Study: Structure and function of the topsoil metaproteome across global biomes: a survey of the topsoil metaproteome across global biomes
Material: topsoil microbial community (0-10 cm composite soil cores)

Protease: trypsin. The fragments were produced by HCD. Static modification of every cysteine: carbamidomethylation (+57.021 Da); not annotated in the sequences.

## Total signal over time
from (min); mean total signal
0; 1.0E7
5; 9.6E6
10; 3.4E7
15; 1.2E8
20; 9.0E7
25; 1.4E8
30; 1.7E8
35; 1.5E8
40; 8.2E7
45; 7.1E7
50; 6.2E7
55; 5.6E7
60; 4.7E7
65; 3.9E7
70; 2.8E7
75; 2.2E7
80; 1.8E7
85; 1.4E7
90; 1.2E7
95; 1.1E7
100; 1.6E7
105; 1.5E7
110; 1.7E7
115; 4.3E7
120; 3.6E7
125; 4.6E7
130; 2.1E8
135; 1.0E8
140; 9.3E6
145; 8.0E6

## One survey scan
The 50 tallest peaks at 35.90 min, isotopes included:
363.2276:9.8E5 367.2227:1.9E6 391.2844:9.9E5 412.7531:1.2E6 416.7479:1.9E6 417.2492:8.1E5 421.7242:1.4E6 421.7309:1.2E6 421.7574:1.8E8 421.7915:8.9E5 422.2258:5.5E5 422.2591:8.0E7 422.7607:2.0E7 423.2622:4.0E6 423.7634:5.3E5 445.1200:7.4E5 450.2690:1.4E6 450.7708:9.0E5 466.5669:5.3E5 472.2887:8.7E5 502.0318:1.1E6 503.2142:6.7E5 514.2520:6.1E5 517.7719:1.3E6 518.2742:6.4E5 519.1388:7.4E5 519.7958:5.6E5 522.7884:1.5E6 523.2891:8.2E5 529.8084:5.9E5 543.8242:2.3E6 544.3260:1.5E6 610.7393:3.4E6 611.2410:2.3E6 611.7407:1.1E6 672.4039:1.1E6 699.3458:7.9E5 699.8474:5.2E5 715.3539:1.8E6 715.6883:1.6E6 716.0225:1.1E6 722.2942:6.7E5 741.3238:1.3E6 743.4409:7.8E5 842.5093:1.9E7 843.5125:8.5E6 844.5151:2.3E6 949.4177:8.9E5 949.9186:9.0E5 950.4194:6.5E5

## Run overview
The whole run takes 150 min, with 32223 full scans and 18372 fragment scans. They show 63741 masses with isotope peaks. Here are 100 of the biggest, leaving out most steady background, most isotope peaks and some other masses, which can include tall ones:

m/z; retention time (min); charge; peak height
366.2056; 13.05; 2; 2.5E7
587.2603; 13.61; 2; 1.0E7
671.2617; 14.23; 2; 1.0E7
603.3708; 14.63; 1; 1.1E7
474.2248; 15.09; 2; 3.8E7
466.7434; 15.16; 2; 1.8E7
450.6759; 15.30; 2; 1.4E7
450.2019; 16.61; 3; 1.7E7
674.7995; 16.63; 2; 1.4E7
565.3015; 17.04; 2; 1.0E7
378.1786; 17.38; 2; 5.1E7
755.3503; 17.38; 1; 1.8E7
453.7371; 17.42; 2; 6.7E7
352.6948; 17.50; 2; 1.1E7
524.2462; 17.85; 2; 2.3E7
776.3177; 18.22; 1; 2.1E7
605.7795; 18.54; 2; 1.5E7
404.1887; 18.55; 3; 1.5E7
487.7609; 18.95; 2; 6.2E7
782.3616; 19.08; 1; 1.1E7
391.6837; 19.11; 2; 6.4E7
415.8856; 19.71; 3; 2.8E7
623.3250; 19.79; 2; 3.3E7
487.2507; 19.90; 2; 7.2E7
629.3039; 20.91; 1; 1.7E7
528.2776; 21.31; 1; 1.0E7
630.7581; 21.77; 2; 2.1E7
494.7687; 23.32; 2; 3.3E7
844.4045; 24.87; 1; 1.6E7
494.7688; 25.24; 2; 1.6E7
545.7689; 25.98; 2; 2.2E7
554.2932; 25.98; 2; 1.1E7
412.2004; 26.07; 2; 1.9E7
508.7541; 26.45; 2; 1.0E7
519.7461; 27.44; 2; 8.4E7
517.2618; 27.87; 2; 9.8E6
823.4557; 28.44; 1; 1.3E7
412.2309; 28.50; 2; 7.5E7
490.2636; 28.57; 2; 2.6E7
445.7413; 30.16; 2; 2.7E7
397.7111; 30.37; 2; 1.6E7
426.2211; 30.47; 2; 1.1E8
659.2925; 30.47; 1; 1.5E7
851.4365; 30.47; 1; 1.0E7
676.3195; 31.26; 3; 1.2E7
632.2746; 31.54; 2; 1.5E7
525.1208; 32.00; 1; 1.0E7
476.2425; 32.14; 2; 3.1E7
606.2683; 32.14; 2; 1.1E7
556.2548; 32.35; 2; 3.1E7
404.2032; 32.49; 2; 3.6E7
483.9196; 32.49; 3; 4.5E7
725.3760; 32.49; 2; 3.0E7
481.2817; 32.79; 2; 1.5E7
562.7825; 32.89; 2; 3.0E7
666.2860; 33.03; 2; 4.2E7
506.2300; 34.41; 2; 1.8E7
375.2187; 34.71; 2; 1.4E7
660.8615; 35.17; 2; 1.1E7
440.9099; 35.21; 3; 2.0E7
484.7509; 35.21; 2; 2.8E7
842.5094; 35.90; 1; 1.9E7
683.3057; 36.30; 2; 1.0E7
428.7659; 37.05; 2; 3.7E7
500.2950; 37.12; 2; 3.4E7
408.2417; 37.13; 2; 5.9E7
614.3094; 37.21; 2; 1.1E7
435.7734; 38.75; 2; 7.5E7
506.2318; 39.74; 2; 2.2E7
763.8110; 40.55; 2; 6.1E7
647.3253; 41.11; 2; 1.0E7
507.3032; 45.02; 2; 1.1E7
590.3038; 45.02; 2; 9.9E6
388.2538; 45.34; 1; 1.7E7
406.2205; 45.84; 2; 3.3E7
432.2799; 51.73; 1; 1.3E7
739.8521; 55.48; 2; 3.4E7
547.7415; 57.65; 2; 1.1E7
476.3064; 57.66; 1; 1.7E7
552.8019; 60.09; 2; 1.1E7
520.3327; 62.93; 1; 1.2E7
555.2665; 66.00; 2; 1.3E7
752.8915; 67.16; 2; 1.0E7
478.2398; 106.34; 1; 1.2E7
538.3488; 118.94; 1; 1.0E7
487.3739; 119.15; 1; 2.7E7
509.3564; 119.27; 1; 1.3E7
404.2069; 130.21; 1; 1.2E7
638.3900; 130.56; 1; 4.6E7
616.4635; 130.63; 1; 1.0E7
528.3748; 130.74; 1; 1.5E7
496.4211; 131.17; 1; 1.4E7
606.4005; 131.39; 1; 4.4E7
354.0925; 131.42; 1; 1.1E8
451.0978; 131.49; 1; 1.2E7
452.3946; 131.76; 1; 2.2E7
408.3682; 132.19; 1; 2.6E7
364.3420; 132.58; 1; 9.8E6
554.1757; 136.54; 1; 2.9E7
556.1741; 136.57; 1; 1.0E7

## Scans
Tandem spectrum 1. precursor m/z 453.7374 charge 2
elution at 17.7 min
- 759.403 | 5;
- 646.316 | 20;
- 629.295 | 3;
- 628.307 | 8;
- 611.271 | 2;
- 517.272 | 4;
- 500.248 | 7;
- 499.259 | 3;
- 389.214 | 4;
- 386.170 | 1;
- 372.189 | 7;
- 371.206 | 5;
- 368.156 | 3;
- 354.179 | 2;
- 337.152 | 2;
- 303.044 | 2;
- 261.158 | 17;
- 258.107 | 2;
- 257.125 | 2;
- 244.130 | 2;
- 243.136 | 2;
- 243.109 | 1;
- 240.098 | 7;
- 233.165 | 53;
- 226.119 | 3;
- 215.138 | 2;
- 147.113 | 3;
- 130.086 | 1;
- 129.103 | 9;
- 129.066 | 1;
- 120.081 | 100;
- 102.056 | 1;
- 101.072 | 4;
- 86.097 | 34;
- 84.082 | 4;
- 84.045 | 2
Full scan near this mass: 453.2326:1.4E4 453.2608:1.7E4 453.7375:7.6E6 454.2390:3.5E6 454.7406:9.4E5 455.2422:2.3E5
Possible sequences:
* FLEQQNK | 0.98
Peak identities: 147.11 -> y1 | 389.21 -> y3 | 517.27 -> y4 | 759.40 -> y6 | 261.16 -> b2 | 646.32 -> b5 | 129.10 -> y1-H2O | 130.09 -> y1-NH3 | 244.13 -> y2-NH3 | 371.21 -> y3-H2O | 499.26 -> y4-H2O | 372.19 -> b3-H2O | 500.25 -> b4-H2O | 628.31 -> b5-H2O | 629.30 -> b5-NH3 | 233.17 -> a2 | 215.14 -> internal LE-CO | 240.10 -> internal EQ-H2O | 243.11 -> internal QN | 243.14 -> internal LE | 257.13 -> internal QQ | 258.11 -> internal EQ | 368.16 -> internal EQQ-H2O | 386.17 -> internal EQQ | 84.05 -> immonium E-H2O | 84.08 -> immonium K-NH3 | 86.10 -> immonium L/I | 101.07 -> immonium Q | 102.06 -> immonium E | 120.08 -> immonium F

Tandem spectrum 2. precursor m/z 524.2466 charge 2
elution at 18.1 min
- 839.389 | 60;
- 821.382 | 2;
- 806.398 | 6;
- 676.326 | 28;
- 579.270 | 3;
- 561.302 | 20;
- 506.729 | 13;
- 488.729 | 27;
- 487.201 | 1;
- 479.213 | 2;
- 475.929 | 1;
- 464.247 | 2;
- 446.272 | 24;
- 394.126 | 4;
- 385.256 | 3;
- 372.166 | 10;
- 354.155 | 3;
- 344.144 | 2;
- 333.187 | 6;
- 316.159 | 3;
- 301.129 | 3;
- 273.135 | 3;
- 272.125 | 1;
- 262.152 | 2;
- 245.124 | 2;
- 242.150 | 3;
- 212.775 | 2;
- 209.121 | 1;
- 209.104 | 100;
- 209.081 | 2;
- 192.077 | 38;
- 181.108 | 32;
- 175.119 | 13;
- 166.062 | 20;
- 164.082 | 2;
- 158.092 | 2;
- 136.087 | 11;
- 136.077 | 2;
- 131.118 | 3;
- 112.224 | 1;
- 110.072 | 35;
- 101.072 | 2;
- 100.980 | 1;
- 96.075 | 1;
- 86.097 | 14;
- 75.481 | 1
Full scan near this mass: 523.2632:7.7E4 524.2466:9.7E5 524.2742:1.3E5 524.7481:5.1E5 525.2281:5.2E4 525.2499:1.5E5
Possible sequences:
* AHYDDIASR | 0.99
Peak identities: 175.12 -> y1 | 262.15 -> y2 | 333.19 -> y3 | 446.27 -> y4 | 561.30 -> y5 | 676.33 -> y6 | 839.39 -> y7 | 488.73 -> y8 2+ | 209.10 -> b2 | 372.17 -> b3 | 158.09 -> y1-NH3 | 245.12 -> y2-NH3 | 316.16 -> y3-NH3 | 821.38 -> y7-H2O | 354.16 -> b3-H2O | 181.11 -> a2 | 273.14 -> internal HY-CO | 301.13 -> internal HY | 344.14 -> internal DDI | 394.13 -> internal YDD | 86.10 -> immonium L/I | 110.07 -> immonium H | 136.08 -> immonium Y

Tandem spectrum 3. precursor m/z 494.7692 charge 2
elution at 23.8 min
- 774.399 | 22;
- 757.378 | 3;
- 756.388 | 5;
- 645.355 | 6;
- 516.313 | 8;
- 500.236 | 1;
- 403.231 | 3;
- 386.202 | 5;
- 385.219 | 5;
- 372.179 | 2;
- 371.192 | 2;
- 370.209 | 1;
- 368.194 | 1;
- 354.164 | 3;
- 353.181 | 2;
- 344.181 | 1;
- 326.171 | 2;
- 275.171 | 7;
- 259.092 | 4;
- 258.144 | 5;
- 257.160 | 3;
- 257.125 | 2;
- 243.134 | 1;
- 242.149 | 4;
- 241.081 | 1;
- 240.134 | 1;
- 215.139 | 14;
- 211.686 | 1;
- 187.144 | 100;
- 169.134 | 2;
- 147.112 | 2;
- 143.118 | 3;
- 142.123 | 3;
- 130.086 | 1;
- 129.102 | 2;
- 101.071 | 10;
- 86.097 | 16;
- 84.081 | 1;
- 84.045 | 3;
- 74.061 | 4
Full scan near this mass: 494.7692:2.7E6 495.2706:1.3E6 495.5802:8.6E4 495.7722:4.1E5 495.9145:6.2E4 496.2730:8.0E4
Possible sequences:
* TIEELQQK | 0.99
Peak identities: 147.11 -> y1 | 275.17 -> y2 | 403.23 -> y3 | 516.31 -> y4 | 645.36 -> y5 | 774.40 -> y6 | 215.14 -> b2 | 344.18 -> b3 | 129.10 -> y1-H2O | 130.09 -> y1-NH3 | 257.16 -> y2-H2O | 258.14 -> y2-NH3 | 385.22 -> y3-H2O | 386.20 -> y3-NH3 | 756.39 -> y6-H2O | 757.38 -> y6-NH3 | 326.17 -> b3-H2O | 74.06 -> a1 | 187.14 -> a2 | 241.08 -> internal EE-H2O | 242.15 -> internal LQ | 243.13 -> internal IE | 257.13 -> internal QQ | 259.09 -> internal EE | 353.18 -> internal ELQ-H2O | 354.16 -> internal IEE-H2O | 370.21 -> internal LQQ | 371.19 -> internal ELQ | 372.18 -> internal IEE | 500.24 -> internal EELQ | 84.05 -> immonium E-H2O | 84.08 -> immonium K-NH3 | 86.10 -> immonium L/I | 101.07 -> immonium Q

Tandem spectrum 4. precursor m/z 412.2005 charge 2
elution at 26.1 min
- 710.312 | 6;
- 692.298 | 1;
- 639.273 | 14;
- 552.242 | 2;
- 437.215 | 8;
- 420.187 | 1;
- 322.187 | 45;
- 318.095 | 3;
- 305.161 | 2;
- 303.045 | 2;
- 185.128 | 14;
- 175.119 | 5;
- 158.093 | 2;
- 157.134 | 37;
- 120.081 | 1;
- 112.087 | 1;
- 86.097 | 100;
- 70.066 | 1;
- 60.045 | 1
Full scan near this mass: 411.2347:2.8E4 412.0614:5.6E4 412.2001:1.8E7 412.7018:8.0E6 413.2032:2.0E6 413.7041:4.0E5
Possible sequences:
* LASDDFR | 0.99
Peak identities: 175.12 -> y1 | 322.19 -> y2 | 437.22 -> y3 | 552.24 -> y4 | 639.27 -> y5 | 710.31 -> y6 | 185.13 -> b2 | 158.09 -> y1-NH3 | 305.16 -> y2-NH3 | 420.19 -> y3-NH3 | 692.30 -> y6-H2O | 157.13 -> a2 | 318.10 -> internal SDD | 60.05 -> immonium S | 86.10 -> immonium L/I | 112.09 -> immonium R-NH3 | 120.08 -> immonium F

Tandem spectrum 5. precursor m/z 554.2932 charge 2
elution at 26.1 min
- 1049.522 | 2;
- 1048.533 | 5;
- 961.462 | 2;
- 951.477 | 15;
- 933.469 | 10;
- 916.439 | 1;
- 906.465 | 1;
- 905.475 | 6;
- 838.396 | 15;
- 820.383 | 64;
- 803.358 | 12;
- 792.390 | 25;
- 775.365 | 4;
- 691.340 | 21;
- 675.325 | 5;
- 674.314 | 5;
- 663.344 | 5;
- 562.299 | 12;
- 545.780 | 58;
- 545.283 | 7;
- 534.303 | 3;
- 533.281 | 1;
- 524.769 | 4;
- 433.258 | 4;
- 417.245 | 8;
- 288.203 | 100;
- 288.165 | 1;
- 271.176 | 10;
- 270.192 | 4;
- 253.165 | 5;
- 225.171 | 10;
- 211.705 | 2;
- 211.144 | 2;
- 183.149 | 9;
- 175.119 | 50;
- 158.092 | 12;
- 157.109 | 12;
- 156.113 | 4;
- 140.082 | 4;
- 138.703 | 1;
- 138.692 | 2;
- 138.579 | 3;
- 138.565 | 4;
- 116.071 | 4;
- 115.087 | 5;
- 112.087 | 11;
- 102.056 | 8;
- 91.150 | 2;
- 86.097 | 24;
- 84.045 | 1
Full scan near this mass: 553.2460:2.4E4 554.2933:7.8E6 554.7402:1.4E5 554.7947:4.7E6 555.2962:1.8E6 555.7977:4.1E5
Possible sequences:
* RLYEEEIR | 0.99
Peak identities: 175.12 -> y1 | 288.20 -> y2 | 417.25 -> y3 | 675.33 -> y5 | 838.40 -> y6 | 951.48 -> y7 | 270.19 -> b2 | 433.26 -> b3 | 562.30 -> b4 | 691.34 -> b5 | 820.38 -> b6 | 933.47 -> b7 | 157.11 -> y1-H2O | 158.09 -> y1-NH3 | 271.18 -> y2-NH3 | 253.17 -> b2-NH3 | 674.31 -> b5-NH3 | 803.36 -> b6-NH3 | 916.44 -> b7-NH3 | 534.30 -> a4 | 663.34 -> a5 | 792.39 -> a6 | 905.48 -> a7 | 545.28 -> precursor-H2O 2+ | 545.78 -> precursor-NH3 2+ | 84.05 -> immonium E-H2O | 86.10 -> immonium L/I | 102.06 -> immonium E | 112.09 -> immonium R-NH3

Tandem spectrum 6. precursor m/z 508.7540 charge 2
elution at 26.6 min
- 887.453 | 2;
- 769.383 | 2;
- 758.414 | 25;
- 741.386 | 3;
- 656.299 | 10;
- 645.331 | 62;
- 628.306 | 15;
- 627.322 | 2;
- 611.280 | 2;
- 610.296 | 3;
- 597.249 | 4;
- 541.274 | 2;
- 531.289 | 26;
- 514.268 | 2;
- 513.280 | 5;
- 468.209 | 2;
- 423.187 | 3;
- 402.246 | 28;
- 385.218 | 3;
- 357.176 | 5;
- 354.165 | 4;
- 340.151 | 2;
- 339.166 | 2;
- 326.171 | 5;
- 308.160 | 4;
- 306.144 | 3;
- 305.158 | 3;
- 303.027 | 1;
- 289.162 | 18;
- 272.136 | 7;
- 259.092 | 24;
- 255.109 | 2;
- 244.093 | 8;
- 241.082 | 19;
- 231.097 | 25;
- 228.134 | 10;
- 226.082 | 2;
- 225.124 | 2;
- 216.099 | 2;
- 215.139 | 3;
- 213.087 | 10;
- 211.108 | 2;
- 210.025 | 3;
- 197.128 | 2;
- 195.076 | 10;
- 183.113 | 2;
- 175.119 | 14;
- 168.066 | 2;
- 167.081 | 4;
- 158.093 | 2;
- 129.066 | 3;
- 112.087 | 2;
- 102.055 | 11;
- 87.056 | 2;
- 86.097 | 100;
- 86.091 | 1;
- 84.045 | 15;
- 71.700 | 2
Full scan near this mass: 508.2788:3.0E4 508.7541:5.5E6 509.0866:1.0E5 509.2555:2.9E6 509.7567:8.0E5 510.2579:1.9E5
Possible sequences:
* EEINELNR | 0.99
Peak identities: 175.12 -> y1 | 289.16 -> y2 | 402.25 -> y3 | 531.29 -> y4 | 645.33 -> y5 | 758.41 -> y6 | 887.45 -> y7 | 259.09 -> b2 | 158.09 -> y1-NH3 | 272.14 -> y2-NH3 | 385.22 -> y3-NH3 | 513.28 -> y4-H2O | 627.32 -> y5-H2O | 628.31 -> y5-NH3 | 741.39 -> y6-NH3 | 241.08 -> b2-H2O | 354.17 -> b3-H2O | 468.21 -> b4-H2O | 597.25 -> b5-H2O | 102.06 -> a1 | 231.10 -> a2 | 216.10 -> internal NE-CO | 226.08 -> internal NE-H2O | 228.13 -> internal IN | 244.09 -> internal NE | 339.17 -> internal EIN-H2O | 357.18 -> internal EIN | 84.05 -> immonium E-H2O | 86.10 -> immonium L/I | 87.06 -> immonium N | 112.09 -> immonium R-NH3

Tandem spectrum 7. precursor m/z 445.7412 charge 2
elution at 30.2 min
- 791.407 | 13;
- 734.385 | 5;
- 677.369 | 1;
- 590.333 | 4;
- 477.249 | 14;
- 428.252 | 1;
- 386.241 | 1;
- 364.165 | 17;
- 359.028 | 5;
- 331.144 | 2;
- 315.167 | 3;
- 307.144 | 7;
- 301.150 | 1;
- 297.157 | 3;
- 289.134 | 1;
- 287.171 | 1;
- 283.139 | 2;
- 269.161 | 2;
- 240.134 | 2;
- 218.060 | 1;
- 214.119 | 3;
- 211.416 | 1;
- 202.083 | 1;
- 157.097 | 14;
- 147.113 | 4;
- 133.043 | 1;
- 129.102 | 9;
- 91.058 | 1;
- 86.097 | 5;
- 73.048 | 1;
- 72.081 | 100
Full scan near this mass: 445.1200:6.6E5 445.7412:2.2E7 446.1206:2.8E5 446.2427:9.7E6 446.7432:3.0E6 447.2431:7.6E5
Possible sequences:
* VGGSILGCK | 0.99
Peak identities: 147.11 -> y1 | 307.14 -> y2 | 364.17 -> y3 | 477.25 -> y4 | 590.33 -> y5 | 677.37 -> y6 | 734.39 -> y7 | 791.41 -> y8 | 157.10 -> b2 | 214.12 -> b3 | 301.15 -> b4 | 289.13 -> y2-H2O | 283.14 -> b4-H2O | 129.10 -> a2 | 202.08 -> internal GGS | 218.06 -> internal GC | 315.17 -> internal GGSI | 331.14 -> internal LGC | 72.08 -> immonium V | 86.10 -> immonium L/I | 133.04 -> immonium C(cam)

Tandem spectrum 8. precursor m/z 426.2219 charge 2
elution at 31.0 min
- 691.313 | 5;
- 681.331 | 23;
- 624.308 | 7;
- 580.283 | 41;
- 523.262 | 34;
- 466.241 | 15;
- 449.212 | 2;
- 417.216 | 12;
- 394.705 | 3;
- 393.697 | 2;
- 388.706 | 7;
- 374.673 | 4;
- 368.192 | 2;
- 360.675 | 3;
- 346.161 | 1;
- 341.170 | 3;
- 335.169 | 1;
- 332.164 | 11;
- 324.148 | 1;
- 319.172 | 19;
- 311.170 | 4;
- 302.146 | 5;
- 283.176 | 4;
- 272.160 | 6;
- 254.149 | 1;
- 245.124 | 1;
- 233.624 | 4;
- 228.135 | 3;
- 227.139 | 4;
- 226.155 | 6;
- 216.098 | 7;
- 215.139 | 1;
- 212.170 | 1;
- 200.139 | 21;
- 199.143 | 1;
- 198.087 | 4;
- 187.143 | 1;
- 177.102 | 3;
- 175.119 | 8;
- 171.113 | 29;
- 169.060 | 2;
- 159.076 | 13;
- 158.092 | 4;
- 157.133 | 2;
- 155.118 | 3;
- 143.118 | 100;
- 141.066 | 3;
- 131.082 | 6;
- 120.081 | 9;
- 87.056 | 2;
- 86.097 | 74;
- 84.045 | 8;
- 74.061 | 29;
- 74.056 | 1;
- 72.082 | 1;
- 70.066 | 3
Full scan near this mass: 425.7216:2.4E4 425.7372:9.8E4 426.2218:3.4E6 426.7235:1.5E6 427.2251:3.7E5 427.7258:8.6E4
Possible sequences:
* GLTGGFGSR | 0.99
Peak identities: 175.12 -> y1 | 319.17 -> y3 | 466.24 -> y4 | 233.62 -> y4 2+ | 523.26 -> y5 | 580.28 -> y6 | 681.33 -> y7 | 341.17 -> y7 2+ | 171.11 -> b2 | 272.16 -> b3 | 158.09 -> y1-NH3 | 245.12 -> y2-NH3 | 302.15 -> y3-NH3 | 449.21 -> y4-NH3 | 332.16 -> y7-H2O 2+ | 388.71 -> y8-H2O 2+ | 254.15 -> b3-H2O | 311.17 -> b4-H2O | 368.19 -> b5-H2O | 143.12 -> a2 | 417.22 -> precursor-H2O 2+ | 131.08 -> internal TG-CO | 141.07 -> internal TG-H2O | 159.08 -> internal TG | 187.14 -> internal LT-CO | 198.09 -> internal TGG-H2O | 215.14 -> internal LT | 216.10 -> internal TGG | 74.06 -> immonium T | 86.10 -> immonium L/I | 120.08 -> immonium F

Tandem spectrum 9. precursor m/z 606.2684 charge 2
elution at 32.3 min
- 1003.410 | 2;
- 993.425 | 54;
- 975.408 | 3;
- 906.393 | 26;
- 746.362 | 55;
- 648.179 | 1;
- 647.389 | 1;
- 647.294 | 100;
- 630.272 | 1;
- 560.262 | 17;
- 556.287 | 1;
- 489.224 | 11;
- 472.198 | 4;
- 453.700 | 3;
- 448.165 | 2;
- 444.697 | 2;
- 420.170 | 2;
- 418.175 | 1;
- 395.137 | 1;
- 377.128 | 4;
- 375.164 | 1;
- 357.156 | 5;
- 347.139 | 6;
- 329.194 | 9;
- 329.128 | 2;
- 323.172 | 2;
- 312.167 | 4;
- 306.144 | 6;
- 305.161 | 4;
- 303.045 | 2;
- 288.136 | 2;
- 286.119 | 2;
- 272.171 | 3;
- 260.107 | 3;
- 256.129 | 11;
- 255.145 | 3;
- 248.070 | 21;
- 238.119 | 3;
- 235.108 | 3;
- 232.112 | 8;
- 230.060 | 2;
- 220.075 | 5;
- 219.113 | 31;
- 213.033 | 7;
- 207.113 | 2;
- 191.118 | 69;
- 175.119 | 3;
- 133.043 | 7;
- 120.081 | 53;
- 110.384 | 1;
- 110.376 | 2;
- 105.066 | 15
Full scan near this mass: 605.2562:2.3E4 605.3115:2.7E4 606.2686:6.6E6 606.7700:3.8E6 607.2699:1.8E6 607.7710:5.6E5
Possible sequences:
* AFSCVSACGPR | 0.99
Peak identities: 175.12 -> y1 | 272.17 -> y2 | 329.19 -> y3 | 489.22 -> y4 | 560.26 -> y5 | 647.29 -> y6 | 746.36 -> y7 | 906.39 -> y8 | 453.70 -> y8 2+ | 993.43 -> y9 | 219.11 -> b2 | 306.14 -> b3 | 255.15 -> y2-NH3 | 312.17 -> y3-NH3 | 472.20 -> y4-NH3 | 630.27 -> y6-NH3 | 444.70 -> y8-H2O 2+ | 975.41 -> y9-H2O | 288.14 -> b3-H2O | 448.17 -> b4-H2O | 191.12 -> a2 | 207.11 -> internal FS-CO | 220.08 -> internal SC-CO | 230.06 -> internal SC-H2O | 232.11 -> internal CV-CO | 235.11 -> internal FS | 248.07 -> internal SC | 260.11 -> internal CV | 329.13 -> internal SCV-H2O | 347.14 -> internal SCV | 377.13 -> internal FSC-H2O | 395.14 -> internal FSC | 418.18 -> internal CVSA | 120.08 -> immonium F | 133.04 -> immonium C(cam)

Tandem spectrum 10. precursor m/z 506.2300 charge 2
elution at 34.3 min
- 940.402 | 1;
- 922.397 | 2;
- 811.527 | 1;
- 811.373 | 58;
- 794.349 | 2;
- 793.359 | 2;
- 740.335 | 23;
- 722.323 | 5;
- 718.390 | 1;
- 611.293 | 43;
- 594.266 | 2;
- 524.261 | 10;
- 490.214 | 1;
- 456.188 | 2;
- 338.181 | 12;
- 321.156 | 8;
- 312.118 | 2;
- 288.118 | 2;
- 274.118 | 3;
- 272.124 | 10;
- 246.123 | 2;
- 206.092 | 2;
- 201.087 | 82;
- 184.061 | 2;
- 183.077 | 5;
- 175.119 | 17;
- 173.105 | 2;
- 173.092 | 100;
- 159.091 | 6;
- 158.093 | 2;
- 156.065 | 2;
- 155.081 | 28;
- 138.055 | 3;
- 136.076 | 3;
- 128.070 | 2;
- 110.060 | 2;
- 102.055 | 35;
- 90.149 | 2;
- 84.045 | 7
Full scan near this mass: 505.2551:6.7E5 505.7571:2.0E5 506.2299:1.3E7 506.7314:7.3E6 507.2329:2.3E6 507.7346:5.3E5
Possible sequences:
* AEAESWYR | 0.99
Peak identities: 175.12 -> y1 | 338.18 -> y2 | 524.26 -> y3 | 611.29 -> y4 | 740.34 -> y5 | 811.37 -> y6 | 201.09 -> b2 | 272.12 -> b3 | 158.09 -> y1-NH3 | 321.16 -> y2-NH3 | 594.27 -> y4-NH3 | 722.32 -> y5-H2O | 793.36 -> y6-H2O | 794.35 -> y6-NH3 | 922.40 -> y7-H2O | 183.08 -> b2-H2O | 173.09 -> a2 | 246.12 -> internal SW-CO | 274.12 -> internal SW | 288.12 -> internal AES | 84.05 -> immonium E-H2O | 102.06 -> immonium E | 136.08 -> immonium Y | 159.09 -> immonium W

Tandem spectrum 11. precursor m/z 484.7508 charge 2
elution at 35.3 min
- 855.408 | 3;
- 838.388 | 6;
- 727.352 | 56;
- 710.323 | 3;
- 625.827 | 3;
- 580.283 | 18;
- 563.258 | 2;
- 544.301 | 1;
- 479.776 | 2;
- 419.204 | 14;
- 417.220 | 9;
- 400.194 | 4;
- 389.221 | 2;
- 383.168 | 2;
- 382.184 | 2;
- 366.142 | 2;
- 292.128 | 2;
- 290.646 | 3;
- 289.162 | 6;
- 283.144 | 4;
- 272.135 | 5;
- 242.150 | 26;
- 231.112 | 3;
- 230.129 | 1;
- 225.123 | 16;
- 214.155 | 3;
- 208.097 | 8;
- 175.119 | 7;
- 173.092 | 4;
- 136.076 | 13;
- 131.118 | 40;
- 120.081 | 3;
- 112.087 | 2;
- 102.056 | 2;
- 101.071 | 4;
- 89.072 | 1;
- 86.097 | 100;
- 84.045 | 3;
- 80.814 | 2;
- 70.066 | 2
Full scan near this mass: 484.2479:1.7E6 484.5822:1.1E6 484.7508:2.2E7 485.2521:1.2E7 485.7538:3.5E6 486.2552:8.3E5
Possible sequences:
* LQFYQNR | 0.99
Peak identities: 175.12 -> y1 | 289.16 -> y2 | 417.22 -> y3 | 580.28 -> y4 | 290.65 -> y4 2+ | 727.35 -> y5 | 855.41 -> y6 | 242.15 -> b2 | 389.22 -> b3 | 272.14 -> y2-NH3 | 400.19 -> y3-NH3 | 563.26 -> y4-NH3 | 710.32 -> y5-NH3 | 838.39 -> y6-NH3 | 225.12 -> b2-NH3 | 214.16 -> a2 | 292.13 -> internal YQ | 84.05 -> immonium Q-NH3 | 86.10 -> immonium L/I | 101.07 -> immonium Q | 112.09 -> immonium R-NH3 | 120.08 -> immonium F | 136.08 -> immonium Y

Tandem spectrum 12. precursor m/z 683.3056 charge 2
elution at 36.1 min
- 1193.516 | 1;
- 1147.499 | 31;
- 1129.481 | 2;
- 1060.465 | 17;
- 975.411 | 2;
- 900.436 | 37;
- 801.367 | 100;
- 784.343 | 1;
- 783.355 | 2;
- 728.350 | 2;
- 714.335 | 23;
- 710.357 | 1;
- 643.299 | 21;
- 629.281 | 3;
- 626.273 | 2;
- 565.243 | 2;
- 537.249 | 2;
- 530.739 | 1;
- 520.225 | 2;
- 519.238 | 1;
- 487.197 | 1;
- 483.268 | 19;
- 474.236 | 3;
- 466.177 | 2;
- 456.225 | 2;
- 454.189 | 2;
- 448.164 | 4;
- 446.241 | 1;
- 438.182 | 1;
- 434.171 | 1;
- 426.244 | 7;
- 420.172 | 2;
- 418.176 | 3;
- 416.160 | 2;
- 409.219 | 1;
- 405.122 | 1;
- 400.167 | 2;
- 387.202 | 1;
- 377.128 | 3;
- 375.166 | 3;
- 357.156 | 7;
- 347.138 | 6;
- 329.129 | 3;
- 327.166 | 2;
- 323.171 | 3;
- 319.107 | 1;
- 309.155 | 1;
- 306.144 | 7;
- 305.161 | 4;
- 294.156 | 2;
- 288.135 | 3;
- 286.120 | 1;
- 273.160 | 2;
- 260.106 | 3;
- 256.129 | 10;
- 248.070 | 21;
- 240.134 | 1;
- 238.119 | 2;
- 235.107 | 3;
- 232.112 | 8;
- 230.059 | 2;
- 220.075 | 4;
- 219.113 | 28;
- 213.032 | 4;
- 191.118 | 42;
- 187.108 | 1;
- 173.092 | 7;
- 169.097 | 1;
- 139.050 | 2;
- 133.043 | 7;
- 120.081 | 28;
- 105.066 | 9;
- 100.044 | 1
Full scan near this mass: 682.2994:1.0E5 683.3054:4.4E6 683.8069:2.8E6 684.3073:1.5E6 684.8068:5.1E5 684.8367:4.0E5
Against scan 9, the neutral mass is about 154.07 Da heavier. The peaks in common include scan 9's b2 and b3. Moved by the same mass: scan 9's y2 to 426.24 (y4 here), y3 to 483.27 (y5 here), y4 to 643.30 (y6 here), y5 to 714.34 (y7 here), y6 to 801.37 (y8 here).
Possible sequences:
* AFSCVSACGPRPG | 0.99
Peak identities: 173.09 -> y2 | 426.24 -> y4 | 483.27 -> y5 | 643.30 -> y6 | 714.34 -> y7 | 801.37 -> y8 | 900.44 -> y9 | 1060.47 -> y10 | 530.74 -> y10 2+ | 1147.50 -> y11 | 219.11 -> b2 | 306.14 -> b3 | 466.18 -> b4 | 565.24 -> b5 | 1193.52 -> b11 | 409.22 -> y4-NH3 | 626.27 -> y6-NH3 | 783.36 -> y8-H2O | 784.34 -> y8-NH3 | 1129.48 -> y11-H2O | 288.14 -> b3-H2O | 448.16 -> b4-H2O | 191.12 -> a2 | 438.18 -> a4 | 537.25 -> a5 | 169.10 -> internal VS-H2O | 187.11 -> internal VS | 220.08 -> internal SC-CO | 230.06 -> internal SC-H2O | 232.11 -> internal CV-CO | 235.11 -> internal FS | 248.07 -> internal SC | 260.11 -> internal CV | 319.11 -> internal SAC | 329.13 -> internal SCV-H2O | 347.14 -> internal SCV | 418.18 -> internal CVSA | 434.17 -> internal SCVS | 120.08 -> immonium F | 133.04 -> immonium C(cam)

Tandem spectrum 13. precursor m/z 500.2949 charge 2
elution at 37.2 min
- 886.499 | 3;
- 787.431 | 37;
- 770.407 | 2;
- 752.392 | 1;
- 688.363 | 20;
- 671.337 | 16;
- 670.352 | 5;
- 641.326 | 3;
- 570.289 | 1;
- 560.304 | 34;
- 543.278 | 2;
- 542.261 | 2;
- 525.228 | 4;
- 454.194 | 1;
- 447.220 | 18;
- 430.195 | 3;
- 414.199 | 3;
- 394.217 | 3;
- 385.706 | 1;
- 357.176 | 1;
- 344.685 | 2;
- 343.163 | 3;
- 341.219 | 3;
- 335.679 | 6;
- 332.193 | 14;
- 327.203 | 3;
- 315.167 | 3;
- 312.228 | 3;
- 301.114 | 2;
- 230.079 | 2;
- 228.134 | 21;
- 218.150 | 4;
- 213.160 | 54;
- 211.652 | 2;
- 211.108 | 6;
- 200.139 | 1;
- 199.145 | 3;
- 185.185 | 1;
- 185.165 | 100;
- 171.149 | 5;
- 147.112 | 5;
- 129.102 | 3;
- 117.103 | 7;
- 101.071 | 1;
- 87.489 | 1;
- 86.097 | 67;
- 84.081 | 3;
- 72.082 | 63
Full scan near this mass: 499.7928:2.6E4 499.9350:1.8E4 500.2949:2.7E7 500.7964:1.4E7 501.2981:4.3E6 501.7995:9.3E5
Possible sequences:
* LVVQIDNAK | 0.99
Peak identities: 147.11 -> y1 | 218.15 -> y2 | 332.19 -> y3 | 447.22 -> y4 | 560.30 -> y5 | 688.36 -> y6 | 344.69 -> y6 2+ | 787.43 -> y7 | 394.22 -> y7 2+ | 886.50 -> y8 | 213.16 -> b2 | 312.23 -> b3 | 129.10 -> y1-H2O | 200.14 -> y2-H2O | 315.17 -> y3-NH3 | 430.20 -> y4-NH3 | 543.28 -> y5-NH3 | 670.35 -> y6-H2O | 671.34 -> y6-NH3 | 335.68 -> y6-H2O 2+ | 770.41 -> y7-NH3 | 385.71 -> y7-NH3 2+ | 185.17 -> a2 | 171.15 -> internal VV-CO | 199.15 -> internal VV | 228.13 -> internal VQ | 230.08 -> internal DN | 301.11 -> internal DNA | 327.20 -> internal VVQ | 341.22 -> internal VQI | 343.16 -> internal IDN | 357.18 -> internal QID | 414.20 -> internal IDNA | 72.08 -> immonium V | 84.08 -> immonium K-NH3 | 86.10 -> immonium L/I | 101.07 -> immonium Q

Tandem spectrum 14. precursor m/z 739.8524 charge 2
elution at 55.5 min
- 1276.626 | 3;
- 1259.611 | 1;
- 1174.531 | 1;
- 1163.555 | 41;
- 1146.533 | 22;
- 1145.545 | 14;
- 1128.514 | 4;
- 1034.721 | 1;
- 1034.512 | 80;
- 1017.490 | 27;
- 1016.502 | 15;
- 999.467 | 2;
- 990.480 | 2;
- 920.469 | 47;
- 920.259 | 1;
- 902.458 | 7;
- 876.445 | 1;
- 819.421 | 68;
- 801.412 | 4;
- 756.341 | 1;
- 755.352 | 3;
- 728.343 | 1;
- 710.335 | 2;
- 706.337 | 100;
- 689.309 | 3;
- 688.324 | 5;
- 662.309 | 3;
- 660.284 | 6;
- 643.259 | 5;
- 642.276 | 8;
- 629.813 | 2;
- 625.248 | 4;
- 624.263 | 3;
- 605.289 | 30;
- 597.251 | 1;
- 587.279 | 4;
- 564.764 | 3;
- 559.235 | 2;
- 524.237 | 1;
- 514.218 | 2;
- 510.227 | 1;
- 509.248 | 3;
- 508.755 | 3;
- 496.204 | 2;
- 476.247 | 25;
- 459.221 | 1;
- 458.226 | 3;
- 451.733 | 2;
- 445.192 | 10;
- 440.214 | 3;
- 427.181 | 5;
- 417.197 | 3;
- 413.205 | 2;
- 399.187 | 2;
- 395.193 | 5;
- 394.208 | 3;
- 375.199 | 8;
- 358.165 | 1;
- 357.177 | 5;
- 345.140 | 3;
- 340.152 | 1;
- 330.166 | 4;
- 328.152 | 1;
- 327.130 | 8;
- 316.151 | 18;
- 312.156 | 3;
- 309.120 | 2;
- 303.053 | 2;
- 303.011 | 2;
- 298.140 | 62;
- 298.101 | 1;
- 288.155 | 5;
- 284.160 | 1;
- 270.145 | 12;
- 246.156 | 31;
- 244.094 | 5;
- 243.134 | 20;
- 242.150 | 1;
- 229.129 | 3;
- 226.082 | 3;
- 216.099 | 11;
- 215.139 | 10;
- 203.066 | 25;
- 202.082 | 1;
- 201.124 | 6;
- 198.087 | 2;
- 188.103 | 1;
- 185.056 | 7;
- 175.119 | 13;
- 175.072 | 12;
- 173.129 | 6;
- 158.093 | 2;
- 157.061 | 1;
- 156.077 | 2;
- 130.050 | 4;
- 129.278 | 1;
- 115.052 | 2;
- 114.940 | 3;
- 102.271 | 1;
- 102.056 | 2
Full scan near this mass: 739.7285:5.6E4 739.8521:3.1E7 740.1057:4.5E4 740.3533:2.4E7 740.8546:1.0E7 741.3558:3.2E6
Possible sequences:
* DSLENTLTETEAR | 0.99
Peak identities: 175.12 -> y1 | 246.16 -> y2 | 375.20 -> y3 | 476.25 -> y4 | 605.29 -> y5 | 706.34 -> y6 | 819.42 -> y7 | 920.47 -> y8 | 1034.51 -> y9 | 1163.56 -> y10 | 203.07 -> b2 | 316.15 -> b3 | 445.19 -> b4 | 559.24 -> b5 | 660.28 -> b6 | 158.09 -> y1-NH3 | 229.13 -> y2-NH3 | 459.22 -> y4-NH3 | 587.28 -> y5-H2O | 688.32 -> y6-H2O | 689.31 -> y6-NH3 | 801.41 -> y7-H2O | 902.46 -> y8-H2O | 451.73 -> y8-H2O 2+ | 1016.50 -> y9-H2O | 1017.49 -> y9-NH3 | 508.76 -> y9-H2O 2+ | 509.25 -> y9-NH3 2+ | 1145.55 -> y10-H2O | 1146.53 -> y10-NH3 | 1259.61 -> y11-NH3 | 629.81 -> y11-H2O 2+ | 185.06 -> b2-H2O | 298.14 -> b3-H2O | 427.18 -> b4-H2O | 642.28 -> b6-H2O | 643.26 -> b6-NH3 | 755.35 -> b7-H2O | 756.34 -> b7-NH3 | 175.07 -> a2 | 288.16 -> a3 | 417.20 -> a4 | 173.13 -> internal SL-CO | 188.10 -> internal NT-CO | 198.09 -> internal NT-H2O | 201.12 -> internal SL | 215.14 -> internal TL | 216.10 -> internal NT | 226.08 -> internal EN-H2O | 243.13 -> internal LE | 244.09 -> internal EN | 312.16 -> internal SLE-H2O | 327.13 -> internal ENT-H2O | 330.17 -> internal SLE | 345.14 -> internal ENT | 357.18 -> internal LEN | 458.23 -> internal LENT | 102.06 -> immonium E

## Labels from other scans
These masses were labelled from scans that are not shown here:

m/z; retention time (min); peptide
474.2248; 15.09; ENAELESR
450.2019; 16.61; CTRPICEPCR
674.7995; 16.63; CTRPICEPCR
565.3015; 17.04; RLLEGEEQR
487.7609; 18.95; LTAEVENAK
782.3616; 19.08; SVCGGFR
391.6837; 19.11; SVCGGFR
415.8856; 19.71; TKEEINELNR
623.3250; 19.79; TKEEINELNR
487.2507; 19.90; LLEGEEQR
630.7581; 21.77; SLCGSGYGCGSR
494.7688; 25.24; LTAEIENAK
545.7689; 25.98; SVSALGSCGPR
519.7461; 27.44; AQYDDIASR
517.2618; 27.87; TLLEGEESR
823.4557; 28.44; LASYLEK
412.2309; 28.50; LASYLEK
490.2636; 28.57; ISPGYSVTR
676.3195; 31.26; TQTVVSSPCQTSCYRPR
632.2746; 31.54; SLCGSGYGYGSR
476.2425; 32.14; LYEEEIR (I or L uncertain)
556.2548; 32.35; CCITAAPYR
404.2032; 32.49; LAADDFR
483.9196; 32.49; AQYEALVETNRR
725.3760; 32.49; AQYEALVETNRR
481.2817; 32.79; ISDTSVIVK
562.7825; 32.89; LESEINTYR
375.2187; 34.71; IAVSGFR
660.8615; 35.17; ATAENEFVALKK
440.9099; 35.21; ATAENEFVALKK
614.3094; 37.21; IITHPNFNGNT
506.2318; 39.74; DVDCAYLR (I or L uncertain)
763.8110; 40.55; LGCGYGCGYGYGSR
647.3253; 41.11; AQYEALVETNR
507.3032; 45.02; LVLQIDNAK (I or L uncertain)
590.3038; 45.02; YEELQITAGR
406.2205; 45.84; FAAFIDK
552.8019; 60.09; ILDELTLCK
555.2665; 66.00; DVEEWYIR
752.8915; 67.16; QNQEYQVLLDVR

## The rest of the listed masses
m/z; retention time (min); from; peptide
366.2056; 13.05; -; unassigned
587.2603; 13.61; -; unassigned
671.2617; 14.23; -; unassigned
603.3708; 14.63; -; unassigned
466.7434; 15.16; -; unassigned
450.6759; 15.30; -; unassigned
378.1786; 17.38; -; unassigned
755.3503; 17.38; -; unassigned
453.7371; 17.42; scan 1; FLEQQNK
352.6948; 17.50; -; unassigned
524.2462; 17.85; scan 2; AHYDDIASR
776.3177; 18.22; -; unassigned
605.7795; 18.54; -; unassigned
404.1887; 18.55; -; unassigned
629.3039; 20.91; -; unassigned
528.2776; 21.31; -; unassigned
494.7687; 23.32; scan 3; TIEELQQK
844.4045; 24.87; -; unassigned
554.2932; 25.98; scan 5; RLYEEEIR
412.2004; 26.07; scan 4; LASDDFR
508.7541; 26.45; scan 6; EEINELNR
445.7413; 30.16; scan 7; VGGSILGCK
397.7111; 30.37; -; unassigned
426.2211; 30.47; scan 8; GLTGGFGSR
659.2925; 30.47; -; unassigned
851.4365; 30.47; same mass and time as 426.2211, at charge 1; GLTGGFGSR
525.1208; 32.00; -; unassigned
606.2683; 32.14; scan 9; AFSCVSACGPR
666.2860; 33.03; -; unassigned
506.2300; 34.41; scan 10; AEAESWYR
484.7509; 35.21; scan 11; LQFYQNR
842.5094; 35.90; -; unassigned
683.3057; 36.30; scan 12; AFSCVSACGPRPG
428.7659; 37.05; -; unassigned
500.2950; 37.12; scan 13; LVVQIDNAK
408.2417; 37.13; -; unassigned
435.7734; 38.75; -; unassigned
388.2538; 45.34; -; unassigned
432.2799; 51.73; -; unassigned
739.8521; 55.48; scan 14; DSLENTLTETEAR
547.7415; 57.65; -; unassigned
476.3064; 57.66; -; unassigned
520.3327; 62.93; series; probably a PEG-type polymer or detergent, in a series with steps of C2H4O
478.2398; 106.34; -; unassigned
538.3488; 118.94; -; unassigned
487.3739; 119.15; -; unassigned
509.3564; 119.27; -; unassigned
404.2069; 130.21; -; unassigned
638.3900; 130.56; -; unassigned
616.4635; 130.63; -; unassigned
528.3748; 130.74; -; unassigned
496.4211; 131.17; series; probably a PEG-type polymer or detergent, in a series with steps of C2H4O
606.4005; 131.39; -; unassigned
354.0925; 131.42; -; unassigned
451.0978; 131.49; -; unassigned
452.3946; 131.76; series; probably a PEG-type polymer or detergent, in a series with steps of C2H4O
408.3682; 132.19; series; probably a PEG-type polymer or detergent, in a series with steps of C2H4O
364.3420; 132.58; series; probably a PEG-type polymer or detergent, in a series with steps of C2H4O
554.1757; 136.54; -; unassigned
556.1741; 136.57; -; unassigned